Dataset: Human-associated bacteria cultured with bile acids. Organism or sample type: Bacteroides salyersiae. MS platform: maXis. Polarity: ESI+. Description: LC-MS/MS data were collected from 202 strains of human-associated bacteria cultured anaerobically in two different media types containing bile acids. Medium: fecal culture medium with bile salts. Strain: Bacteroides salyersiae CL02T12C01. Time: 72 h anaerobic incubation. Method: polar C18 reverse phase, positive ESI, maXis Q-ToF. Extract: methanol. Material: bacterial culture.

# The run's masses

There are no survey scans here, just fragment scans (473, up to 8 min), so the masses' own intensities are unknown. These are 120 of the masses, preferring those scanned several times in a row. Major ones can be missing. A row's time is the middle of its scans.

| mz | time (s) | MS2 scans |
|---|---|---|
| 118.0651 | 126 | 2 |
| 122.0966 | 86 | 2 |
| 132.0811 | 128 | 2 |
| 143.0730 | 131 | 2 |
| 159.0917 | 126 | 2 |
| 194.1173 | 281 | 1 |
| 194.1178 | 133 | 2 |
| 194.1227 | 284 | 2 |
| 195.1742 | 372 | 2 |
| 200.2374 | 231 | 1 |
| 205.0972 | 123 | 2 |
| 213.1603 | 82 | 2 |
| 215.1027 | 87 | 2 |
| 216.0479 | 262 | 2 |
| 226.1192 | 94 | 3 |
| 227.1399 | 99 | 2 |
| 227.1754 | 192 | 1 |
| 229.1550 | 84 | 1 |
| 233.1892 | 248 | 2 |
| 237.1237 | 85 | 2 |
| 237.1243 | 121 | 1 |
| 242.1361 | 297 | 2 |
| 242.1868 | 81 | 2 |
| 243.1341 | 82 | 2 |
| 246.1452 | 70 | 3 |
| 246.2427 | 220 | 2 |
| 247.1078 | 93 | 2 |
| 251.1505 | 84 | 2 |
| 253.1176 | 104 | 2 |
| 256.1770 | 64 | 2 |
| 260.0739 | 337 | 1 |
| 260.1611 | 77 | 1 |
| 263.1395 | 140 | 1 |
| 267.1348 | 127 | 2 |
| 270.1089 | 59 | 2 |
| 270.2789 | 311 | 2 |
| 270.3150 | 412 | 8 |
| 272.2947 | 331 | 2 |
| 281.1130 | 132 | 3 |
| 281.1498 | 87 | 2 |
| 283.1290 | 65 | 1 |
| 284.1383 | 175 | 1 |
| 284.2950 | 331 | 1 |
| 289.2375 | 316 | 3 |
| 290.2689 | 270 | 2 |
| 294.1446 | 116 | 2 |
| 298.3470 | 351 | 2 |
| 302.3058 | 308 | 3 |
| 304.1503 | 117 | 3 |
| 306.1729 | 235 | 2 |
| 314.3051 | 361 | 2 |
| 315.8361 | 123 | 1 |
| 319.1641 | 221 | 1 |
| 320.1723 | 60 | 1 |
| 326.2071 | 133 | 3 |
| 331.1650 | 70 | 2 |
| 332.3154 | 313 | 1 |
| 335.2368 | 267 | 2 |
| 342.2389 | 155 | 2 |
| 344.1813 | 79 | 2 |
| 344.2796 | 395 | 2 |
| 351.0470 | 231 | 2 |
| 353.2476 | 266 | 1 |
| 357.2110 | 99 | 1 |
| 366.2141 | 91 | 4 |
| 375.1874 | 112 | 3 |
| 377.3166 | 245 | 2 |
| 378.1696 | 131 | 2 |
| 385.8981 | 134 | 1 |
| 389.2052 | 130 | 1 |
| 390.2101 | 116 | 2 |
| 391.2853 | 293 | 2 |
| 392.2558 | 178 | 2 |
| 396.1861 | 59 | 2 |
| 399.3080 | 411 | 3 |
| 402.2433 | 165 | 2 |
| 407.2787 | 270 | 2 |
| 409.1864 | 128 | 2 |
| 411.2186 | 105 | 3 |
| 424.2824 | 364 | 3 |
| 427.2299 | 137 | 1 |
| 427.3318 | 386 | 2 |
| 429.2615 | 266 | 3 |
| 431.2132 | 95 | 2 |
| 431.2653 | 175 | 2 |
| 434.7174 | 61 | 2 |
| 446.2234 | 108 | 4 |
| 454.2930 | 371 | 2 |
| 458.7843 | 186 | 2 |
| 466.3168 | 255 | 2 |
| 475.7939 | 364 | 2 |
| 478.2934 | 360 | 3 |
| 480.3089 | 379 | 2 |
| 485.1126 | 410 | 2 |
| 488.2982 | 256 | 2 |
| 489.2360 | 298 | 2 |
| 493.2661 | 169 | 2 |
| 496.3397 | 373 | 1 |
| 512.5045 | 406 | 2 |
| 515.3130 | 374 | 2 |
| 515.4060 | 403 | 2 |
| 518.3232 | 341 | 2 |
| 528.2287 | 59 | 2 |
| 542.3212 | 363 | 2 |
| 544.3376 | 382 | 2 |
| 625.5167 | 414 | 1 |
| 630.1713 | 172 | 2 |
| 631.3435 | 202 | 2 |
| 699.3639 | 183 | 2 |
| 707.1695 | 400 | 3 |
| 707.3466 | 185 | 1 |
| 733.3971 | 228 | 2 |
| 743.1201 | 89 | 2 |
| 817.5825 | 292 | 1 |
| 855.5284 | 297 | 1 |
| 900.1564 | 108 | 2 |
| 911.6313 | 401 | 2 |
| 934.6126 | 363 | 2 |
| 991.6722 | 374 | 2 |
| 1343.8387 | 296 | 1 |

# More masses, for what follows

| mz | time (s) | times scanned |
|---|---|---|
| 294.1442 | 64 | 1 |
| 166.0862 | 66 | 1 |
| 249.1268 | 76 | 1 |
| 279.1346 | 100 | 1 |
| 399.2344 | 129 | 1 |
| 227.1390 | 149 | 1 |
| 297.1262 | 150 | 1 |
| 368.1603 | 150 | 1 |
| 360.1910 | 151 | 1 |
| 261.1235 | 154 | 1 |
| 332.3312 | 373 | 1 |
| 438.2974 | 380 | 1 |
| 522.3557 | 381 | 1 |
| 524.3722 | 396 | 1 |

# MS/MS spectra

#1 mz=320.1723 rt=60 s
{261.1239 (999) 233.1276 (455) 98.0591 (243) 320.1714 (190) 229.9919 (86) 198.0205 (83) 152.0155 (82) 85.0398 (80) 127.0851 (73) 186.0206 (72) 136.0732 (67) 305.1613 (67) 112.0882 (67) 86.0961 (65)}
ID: Assigned ions: 261.1239 C14H17N2O3+, 233.1276 C13H17N2O2+, 98.0591 C5H8NO+, 86.0961 C5H12N+, 85.0398 C3H5N2O+. [M+H]+ of C15H21N5O3; a weak lead is N=C(N)NCCCC1NC(=O)C(Cc2ccc(O)cc2)NC1=O or something close to it.

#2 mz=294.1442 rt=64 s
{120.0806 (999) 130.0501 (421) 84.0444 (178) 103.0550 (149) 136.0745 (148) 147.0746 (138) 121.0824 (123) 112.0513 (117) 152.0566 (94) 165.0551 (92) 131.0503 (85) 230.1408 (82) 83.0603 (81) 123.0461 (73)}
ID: Assigned product ions: 130.0501 C5H8NO3+, 120.0806 C8H10N+. Likely Phe-Gln, NC(=O)CCC(NC(=O)C(N)Cc1ccccc1)C(=O)O or a close isomer (C14H19N3O4, [M+H]+). Class: Carboxylic acids and derivatives.

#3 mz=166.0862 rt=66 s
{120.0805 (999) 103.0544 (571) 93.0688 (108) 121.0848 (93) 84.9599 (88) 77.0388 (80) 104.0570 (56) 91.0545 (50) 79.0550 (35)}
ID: [M+H]+, C9H11NO2, C(c1ccccc1)C(N)C(=O)O, Phenylalanine [level 2]

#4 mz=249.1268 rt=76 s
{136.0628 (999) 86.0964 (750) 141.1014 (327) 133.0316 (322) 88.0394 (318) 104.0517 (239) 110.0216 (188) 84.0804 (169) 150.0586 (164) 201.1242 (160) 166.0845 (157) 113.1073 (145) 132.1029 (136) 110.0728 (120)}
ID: Neutral losses: CH4S to 201.1242. Fragments: 141.1014 C7H13N2O+, 86.0964 C5H12N+. [M+H]+ of C10H20N2O3S; a weak lead is CSCCC(NC(=O)C(N)C(C)C)C(=O)O or something close to it. Class: Carboxylic acids and derivatives.

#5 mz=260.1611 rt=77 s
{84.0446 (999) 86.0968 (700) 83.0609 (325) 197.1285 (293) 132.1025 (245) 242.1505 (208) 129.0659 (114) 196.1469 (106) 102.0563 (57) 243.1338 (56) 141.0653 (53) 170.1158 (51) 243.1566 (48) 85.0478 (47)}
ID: Neutral losses: H2O to 242.1505. Assigned product ions: 197.1285 C10H17N2O2+, 86.0968 C5H12N+, 84.0446 C4H6NO+, 83.0609 C4H7N2+. [M+H]+ of C11H21N3O4; a weak lead is Gln-Leu, CC(C)CC(NC(=O)C(N)CCC(N)=O)C(=O)O or something close to it. Class: Carboxylic acids and derivatives.

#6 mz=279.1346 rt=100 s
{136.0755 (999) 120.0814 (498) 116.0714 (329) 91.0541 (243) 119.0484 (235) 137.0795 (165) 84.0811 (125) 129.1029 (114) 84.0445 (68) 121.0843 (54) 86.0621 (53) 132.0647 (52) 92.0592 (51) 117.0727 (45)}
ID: [M+H]+ of C14H18N2O4; a weak lead is tyrosyl-proline, NC(Cc1ccc(O)cc1)C(=O)N1CCCC1C(=O)O or something close to it.

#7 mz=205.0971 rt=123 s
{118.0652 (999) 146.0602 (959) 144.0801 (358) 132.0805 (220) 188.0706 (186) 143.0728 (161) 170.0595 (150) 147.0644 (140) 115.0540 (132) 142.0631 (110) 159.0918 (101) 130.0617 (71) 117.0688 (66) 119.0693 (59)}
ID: Fragment formulas: 146.0602 C9H8NO+, 144.0801 C10H10N+, 118.0652 C8H8N+. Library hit: Tryptophan; C11H12N2O2; [M+H]+; NC(Cc1c[nH]c2ccccc12)C(=O)O. No standard was run, so an isomer is possible.

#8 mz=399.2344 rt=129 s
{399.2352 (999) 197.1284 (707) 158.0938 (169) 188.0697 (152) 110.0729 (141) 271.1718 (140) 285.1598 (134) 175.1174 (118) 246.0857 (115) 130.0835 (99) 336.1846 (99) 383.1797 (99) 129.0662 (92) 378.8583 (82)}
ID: [M+H]+ of C17H30N6O5; a weak lead is Pyroglutamylisoleucylarginine, CCC(C)C(NC(=O)C1CCC(=O)N1)C(=O)NC(CCCN=C(N)N)C(=O)O or something close to it. This scan alone may not settle the call.
Possible structures for C17H30N6O5 [M+H]+ (probability): Pyroglutamylisoleucylarginine, CCC(C)C(NC(=O)C1CCC(=O)N1)C(=O)NC(CCCN=C(N)N)C(=O)O 0.16; CC(C)CC(NC(=O)C1CCC(=O)N1)C(=O)NC(CCCN=C(N)N)C(=O)O 0.10; not listed 0.74

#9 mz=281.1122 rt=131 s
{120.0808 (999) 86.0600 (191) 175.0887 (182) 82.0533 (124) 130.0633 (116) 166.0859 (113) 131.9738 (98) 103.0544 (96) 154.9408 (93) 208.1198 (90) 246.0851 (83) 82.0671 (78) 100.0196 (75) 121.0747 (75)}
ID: Likely Asp-Phe, NC(CC(=O)O)C(=O)NC(Cc1ccccc1)C(=O)O or a close isomer (C13H16N2O5, [M+H]+). This scan alone may not settle the call.
Possible structures for C13H16N2O5 [M+H]+ (probability): Asp-Phe, NC(CC(=O)O)C(=O)NC(Cc1ccccc1)C(=O)O 0.45; H-phe-asp-oh, NC(Cc1ccccc1)C(=O)NC(CC(=O)O)C(=O)O 0.22; beta-aspartyl-phenylalanine, NC(CC(=O)NC(Cc1ccccc1)C(=O)O)C(=O)O 0.03; not listed 0.30

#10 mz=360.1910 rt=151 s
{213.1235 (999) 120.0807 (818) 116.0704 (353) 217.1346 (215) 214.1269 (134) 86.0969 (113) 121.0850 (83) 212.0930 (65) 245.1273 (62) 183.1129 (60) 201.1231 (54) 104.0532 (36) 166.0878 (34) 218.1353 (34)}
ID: Assigned product ions: 213.1235 C10H17N2O3+, 120.0807 C8H10N+, 116.0704 C5H10NO2+, 86.0969 C5H12N+. Likely Phe-Pro-Pro, NC(Cc1ccccc1)C(=O)N1CCCC1C(=O)N1CCCC1C(=O)O or a close isomer (C19H25N3O4, [M+H]+). Class: Polypeptides.

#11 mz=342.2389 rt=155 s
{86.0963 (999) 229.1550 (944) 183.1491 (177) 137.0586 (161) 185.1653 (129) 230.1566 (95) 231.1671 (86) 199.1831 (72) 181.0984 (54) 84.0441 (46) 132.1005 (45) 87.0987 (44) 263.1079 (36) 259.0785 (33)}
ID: Assigned ions: 229.1550 C11H21N2O3+, 183.1491 C10H19N2O+, 86.0963 C5H12N+. Likely diprotin A, CCC(C)C(N)C(=O)N1CCCC1C(=O)NC(C(=O)O)C(C)CC or a close isomer (C17H31N3O4, [M+H]+). Class: Carboxylic acids and derivatives.
Possible structures for C17H31N3O4 [M+H]+ (probability): diprotin A, CCC(C)C(N)C(=O)N1CCCC1C(=O)NC(C(=O)O)C(C)CC 0.31; Leu-Pro-Ile, CCC(C)C(NC(=O)C1CCCN1C(=O)C(N)CC(C)C)C(=O)O 0.06; Ile-Pro-Leu, CCC(C)C(N)C(=O)N1CCCC1C(=O)NC(CC(C)C)C(=O)O 0.04; Leu-Pro-Leu, CC(C)CC(N)C(=O)N1CCCC1C(=O)NC(CC(C)C)C(=O)O 0.03; not listed 0.56

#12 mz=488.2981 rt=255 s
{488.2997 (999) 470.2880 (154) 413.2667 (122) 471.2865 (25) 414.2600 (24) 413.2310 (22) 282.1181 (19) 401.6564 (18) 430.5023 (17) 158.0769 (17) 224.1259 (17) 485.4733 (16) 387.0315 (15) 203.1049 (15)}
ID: Neutral losses: H2O to 470.2880, C2H5NO2 to 413.2667. Assigned ions: 470.2880 C26H41NNaO5+, 414.2600 C23H37NNaO4+, 413.2667 C24H38NaO4+. Likely glycocholic acid, CC(CCC(=O)NCC(=O)O)C1CCC2C3C(O)CC4CC(O)CCC4(C)C3CC(O)C12C or a close isomer (C26H43NO6, [M+Na]+). Class: Steroids and steroid derivatives.

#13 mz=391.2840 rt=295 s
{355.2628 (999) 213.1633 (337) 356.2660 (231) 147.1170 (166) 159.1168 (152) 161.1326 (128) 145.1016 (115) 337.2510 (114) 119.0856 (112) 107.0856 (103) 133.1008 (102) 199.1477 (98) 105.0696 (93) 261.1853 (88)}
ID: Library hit: cholic acid; C24H40O5; [M+H-H2O]+; CC(CCC(=O)O)C1CCC2C3C(O)CC4CC(O)CCC4(C)C3CC(O)C12C.

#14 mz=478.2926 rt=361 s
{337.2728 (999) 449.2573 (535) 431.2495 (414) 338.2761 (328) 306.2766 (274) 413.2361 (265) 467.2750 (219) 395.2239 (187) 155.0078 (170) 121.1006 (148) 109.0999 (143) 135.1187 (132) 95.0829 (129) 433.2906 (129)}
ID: Fragments: 337.2728 C21H37O3+, 121.1006 C9H13+. [M+H]+ of LPE 18:2, C23H44NO7P (rule-based lipid annotation).

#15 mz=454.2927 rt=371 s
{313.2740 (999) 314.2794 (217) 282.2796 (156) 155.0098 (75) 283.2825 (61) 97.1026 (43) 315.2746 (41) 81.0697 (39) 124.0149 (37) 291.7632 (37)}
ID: Fragments: 313.2740 C19H37O3+, 282.2796 C18H36NO+, 155.0098 C3H8O5P+. Level 3: LPE 16:0 | C21H44NO7P | [M+H]+.

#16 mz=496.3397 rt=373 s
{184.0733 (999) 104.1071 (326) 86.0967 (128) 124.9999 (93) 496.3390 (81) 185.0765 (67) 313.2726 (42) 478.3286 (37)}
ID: Assigned product ions: 184.0733 C5H15NO4P+, 104.1071 C5H14NO+. Level 3: LPC 16:0 | C24H50NO7P | [M+H]+.

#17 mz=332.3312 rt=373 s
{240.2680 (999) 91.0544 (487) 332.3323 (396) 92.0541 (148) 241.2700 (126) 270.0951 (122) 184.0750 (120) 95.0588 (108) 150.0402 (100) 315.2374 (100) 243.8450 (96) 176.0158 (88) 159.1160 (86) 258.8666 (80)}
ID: [M]+ of C23H42N; a weak lead is Benzyl-dimethyl-tetradecylammonium, CCCCCCCCCCCCCC[N+](C)(C)Cc1ccccc1 or something close to it. Class: Benzene and substituted derivatives. This scan alone may not settle the call.

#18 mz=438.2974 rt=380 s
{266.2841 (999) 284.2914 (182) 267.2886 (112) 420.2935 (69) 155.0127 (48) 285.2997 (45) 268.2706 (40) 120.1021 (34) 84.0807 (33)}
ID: A weak lead: LPE O-16:1, C21H44NO6P, [M+H]+. This scan alone may not settle the call.

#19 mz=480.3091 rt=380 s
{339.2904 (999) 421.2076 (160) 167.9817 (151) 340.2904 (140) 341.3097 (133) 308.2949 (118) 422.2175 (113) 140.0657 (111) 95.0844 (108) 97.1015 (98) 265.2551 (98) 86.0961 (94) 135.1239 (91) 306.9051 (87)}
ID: Assigned ions: 308.2949 C20H38NO+, 97.1015 C7H13+. Level 3: LPE 18:1 | C23H46NO7P | [M+H]+. The chain is known only by its carbons and double bonds.

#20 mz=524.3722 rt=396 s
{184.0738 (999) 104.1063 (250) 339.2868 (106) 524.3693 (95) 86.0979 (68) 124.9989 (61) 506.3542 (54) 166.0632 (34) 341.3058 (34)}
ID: Assigned ions: 184.0738 C5H15NO4P+, 104.1063 C5H14NO+. Fragments are those of a lysophosphatidylcholine. Mass fits LPC 18:0, C26H54NO7P, as [M+H]+.

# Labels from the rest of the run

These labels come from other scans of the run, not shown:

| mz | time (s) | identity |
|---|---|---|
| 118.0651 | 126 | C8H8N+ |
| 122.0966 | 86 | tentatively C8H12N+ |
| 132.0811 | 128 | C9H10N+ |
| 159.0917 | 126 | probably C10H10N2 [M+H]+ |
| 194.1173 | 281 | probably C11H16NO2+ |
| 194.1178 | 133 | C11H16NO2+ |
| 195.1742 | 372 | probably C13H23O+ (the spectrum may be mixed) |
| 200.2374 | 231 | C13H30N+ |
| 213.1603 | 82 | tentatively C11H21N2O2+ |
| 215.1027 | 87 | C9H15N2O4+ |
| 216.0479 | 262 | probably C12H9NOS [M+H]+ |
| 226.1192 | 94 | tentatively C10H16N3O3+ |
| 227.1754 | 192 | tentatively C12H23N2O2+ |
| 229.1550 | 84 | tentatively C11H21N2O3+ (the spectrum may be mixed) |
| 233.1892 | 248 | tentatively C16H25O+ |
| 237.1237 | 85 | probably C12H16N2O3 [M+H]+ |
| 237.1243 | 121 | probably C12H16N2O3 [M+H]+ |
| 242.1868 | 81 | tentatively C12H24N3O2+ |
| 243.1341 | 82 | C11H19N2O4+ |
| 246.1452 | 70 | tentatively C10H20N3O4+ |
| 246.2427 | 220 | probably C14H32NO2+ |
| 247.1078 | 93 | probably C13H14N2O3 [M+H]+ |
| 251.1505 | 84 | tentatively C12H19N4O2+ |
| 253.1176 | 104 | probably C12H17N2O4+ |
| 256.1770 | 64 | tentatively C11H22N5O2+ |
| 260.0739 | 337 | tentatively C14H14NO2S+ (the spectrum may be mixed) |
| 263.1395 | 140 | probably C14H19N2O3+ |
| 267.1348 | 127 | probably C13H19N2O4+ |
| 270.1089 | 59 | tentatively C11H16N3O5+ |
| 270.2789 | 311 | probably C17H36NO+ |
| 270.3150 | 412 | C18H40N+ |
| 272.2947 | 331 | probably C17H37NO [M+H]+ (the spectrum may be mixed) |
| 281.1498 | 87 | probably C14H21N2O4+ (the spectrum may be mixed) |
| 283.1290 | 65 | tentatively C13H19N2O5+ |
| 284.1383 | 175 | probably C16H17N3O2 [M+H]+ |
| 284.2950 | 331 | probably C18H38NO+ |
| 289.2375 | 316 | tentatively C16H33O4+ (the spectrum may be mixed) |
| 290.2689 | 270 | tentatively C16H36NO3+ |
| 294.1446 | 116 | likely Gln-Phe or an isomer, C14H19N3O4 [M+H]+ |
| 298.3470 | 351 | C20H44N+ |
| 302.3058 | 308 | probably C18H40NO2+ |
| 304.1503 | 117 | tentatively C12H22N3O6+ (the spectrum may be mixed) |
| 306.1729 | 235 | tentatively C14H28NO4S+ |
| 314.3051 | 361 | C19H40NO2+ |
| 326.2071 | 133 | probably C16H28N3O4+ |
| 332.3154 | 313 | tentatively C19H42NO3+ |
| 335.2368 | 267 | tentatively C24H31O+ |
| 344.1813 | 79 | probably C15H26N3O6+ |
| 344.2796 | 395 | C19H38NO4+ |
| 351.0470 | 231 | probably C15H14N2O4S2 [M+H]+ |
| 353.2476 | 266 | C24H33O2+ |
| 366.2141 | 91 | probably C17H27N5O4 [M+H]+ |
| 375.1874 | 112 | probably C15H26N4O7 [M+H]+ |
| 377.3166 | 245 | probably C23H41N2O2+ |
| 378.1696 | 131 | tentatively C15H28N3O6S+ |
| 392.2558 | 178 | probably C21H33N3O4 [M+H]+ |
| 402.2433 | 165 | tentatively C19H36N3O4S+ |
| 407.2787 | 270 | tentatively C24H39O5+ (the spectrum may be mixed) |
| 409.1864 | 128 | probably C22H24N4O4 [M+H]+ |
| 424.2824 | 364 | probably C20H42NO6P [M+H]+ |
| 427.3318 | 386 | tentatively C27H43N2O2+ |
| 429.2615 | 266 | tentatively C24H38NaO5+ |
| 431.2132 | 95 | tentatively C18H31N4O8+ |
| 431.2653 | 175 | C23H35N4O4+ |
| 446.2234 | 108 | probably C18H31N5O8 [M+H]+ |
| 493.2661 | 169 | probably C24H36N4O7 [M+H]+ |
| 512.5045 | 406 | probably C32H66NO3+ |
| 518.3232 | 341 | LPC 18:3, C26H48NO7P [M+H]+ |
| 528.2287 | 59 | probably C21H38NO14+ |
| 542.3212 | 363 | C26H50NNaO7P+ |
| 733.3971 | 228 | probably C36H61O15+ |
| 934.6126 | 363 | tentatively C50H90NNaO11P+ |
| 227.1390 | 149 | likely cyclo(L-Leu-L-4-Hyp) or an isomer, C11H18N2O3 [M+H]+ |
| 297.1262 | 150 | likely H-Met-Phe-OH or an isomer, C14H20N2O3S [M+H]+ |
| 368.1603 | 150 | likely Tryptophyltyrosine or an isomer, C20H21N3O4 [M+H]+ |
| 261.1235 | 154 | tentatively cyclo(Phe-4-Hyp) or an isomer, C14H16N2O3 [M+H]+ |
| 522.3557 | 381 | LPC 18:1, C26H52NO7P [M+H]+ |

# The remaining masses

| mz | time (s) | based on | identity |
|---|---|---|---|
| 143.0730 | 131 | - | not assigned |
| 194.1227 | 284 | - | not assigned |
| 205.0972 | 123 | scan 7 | putatively Tryptophan, C11H12N2O2 [M+H]+ |
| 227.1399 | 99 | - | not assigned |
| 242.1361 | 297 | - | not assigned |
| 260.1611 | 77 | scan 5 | tentatively Gln-Leu or an isomer, C11H21N3O4 [M+H]+ |
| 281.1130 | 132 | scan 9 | likely Asp-Phe or an isomer, C13H16N2O5 [M+H]+ |
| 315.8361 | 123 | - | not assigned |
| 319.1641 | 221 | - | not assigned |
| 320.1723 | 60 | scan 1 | tentatively N=C(N)NCCCC1NC(=O)C(Cc2ccc(O)cc2)NC1=O or an isomer, C15H21N5O3 [M+H]+ |
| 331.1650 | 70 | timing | probably [2M+H]+ of the molecule that gives 166.0862 (putatively Phenylalanine) |
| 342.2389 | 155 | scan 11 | likely diprotin A or an isomer, C17H31N3O4 [M+H]+ |
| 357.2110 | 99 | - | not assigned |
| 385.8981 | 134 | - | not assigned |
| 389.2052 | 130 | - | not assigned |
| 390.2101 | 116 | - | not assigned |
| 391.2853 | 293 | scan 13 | putatively cholic acid, C24H40O5 [M+H-H2O]+ |
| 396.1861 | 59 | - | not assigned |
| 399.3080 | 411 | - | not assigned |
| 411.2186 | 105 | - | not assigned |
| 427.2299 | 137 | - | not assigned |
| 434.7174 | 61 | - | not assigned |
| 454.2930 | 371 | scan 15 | LPE 16:0, C21H44NO7P [M+H]+ |
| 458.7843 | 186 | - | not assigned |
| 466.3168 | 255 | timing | probably [M+H]+ of the molecule that gives 488.2982 (likely glycocholic acid or an isomer) |
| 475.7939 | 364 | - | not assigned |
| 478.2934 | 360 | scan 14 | LPE 18:2, C23H44NO7P [M+H]+ |
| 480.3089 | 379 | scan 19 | LPE 18:1, C23H46NO7P [M+H]+ |
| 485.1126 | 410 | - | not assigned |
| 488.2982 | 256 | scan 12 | likely glycocholic acid or an isomer, C26H43NO6 [M+Na]+ |
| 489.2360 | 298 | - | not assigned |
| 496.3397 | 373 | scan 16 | LPC 16:0, C24H50NO7P [M+H]+ |
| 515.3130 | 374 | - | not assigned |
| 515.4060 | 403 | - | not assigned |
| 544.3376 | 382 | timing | probably [M+Na]+ of the molecule that gives 522.3557 (LPC 18:1) |
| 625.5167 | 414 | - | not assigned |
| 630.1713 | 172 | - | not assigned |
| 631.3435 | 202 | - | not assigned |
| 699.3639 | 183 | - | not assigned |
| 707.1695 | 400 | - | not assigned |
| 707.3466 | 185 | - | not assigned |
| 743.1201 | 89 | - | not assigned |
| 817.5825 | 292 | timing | probably [2M+H]+ of the molecule that gives 391.2853 (putatively cholic acid) |
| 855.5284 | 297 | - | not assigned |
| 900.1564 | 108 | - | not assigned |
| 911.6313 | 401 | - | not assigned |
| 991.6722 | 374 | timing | probably [2M+H]+ of the molecule that gives 496.3397 (LPC 16:0) |
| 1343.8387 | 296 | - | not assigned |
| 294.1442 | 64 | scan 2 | likely Phe-Gln or an isomer, C14H19N3O4 [M+H]+ |
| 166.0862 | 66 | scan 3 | putatively Phenylalanine, C9H11NO2 [M+H]+ |
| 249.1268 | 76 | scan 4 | tentatively CSCCC(NC(=O)C(N)C(C)C)C(=O)O or an isomer, C10H20N2O3S [M+H]+ |
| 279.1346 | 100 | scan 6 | tentatively tyrosyl-proline or an isomer, C14H18N2O4 [M+H]+ |
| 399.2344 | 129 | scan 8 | tentatively Pyroglutamylisoleucylarginine or an isomer, C17H30N6O5 [M+H]+ |
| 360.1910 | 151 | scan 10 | likely Phe-Pro-Pro or an isomer, C19H25N3O4 [M+H]+ |
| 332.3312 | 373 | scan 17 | tentatively Benzyl-dimethyl-tetradecylammonium or an isomer, C23H42N [M]+, usually a lab contaminant |
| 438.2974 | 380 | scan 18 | tentatively LPE O-16:1, C21H44NO6P [M+H]+ |
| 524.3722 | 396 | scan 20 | LPC 18:0, C26H54NO7P [M+H]+ |

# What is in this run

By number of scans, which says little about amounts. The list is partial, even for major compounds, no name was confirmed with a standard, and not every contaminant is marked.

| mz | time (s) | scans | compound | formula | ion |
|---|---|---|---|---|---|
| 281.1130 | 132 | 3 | likely Asp-Phe or an isomer | C13H16N2O5 | [M+H]+ |
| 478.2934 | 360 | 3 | LPE 18:2 | C23H44NO7P | [M+H]+ |
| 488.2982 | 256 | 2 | likely glycocholic acid or an isomer | C26H43NO6 | [M+Na]+ |
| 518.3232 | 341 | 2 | LPC 18:3 | C26H48NO7P | [M+H]+ |
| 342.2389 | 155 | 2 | likely diprotin A or an isomer | C17H31N3O4 | [M+H]+ |
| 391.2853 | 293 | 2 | putatively cholic acid | C24H40O5 | [M+H-H2O]+ |
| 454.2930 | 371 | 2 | LPE 16:0 | C21H44NO7P | [M+H]+ |
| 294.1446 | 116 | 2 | likely Gln-Phe or an isomer | C14H19N3O4 | [M+H]+ |
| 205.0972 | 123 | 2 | putatively Tryptophan | C11H12N2O2 | [M+H]+ |
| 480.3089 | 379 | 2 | LPE 18:1 | C23H46NO7P | [M+H]+ |
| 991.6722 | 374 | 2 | LPC 16:0 | C24H50NO7P | probably [2M+H]+ |
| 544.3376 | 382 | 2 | LPC 18:1 | C26H52NO7P | probably [M+Na]+ |
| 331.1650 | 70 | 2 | putatively Phenylalanine | C9H11NO2 | probably [2M+H]+ |
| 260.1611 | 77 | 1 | tentatively Gln-Leu or an isomer | C11H21N3O4 | [M+H]+ |
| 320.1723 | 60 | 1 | tentatively N=C(N)NCCCC1NC(=O)C(Cc2ccc(O)cc2)NC1=O or an isomer | C15H21N5O3 | [M+H]+ |
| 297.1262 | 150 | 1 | likely H-Met-Phe-OH or an isomer | C14H20N2O3S | [M+H]+ |
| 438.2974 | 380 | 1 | tentatively LPE O-16:1 | C21H44NO6P | [M+H]+ |
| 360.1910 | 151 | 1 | likely Phe-Pro-Pro or an isomer | C19H25N3O4 | [M+H]+ |
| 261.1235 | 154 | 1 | tentatively cyclo(Phe-4-Hyp) or an isomer | C14H16N2O3 | [M+H]+ |
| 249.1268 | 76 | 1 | tentatively CSCCC(NC(=O)C(N)C(C)C)C(=O)O or an isomer | C10H20N2O3S | [M+H]+ |
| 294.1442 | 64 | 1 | likely Phe-Gln or an isomer | C14H19N3O4 | [M+H]+ |
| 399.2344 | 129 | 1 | tentatively Pyroglutamylisoleucylarginine or an isomer | C17H30N6O5 | [M+H]+ |
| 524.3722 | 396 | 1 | LPC 18:0 | C26H54NO7P | [M+H]+ |
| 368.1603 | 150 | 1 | likely Tryptophyltyrosine or an isomer | C20H21N3O4 | [M+H]+ |
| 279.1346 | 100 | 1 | tentatively tyrosyl-proline or an isomer | C14H18N2O4 | [M+H]+ |
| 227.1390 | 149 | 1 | likely cyclo(L-Leu-L-4-Hyp) or an isomer | C11H18N2O3 | [M+H]+ |
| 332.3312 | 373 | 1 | tentatively Benzyl-dimethyl-tetradecylammonium or an isomer, usually a lab contaminant | C23H42N | [M]+ |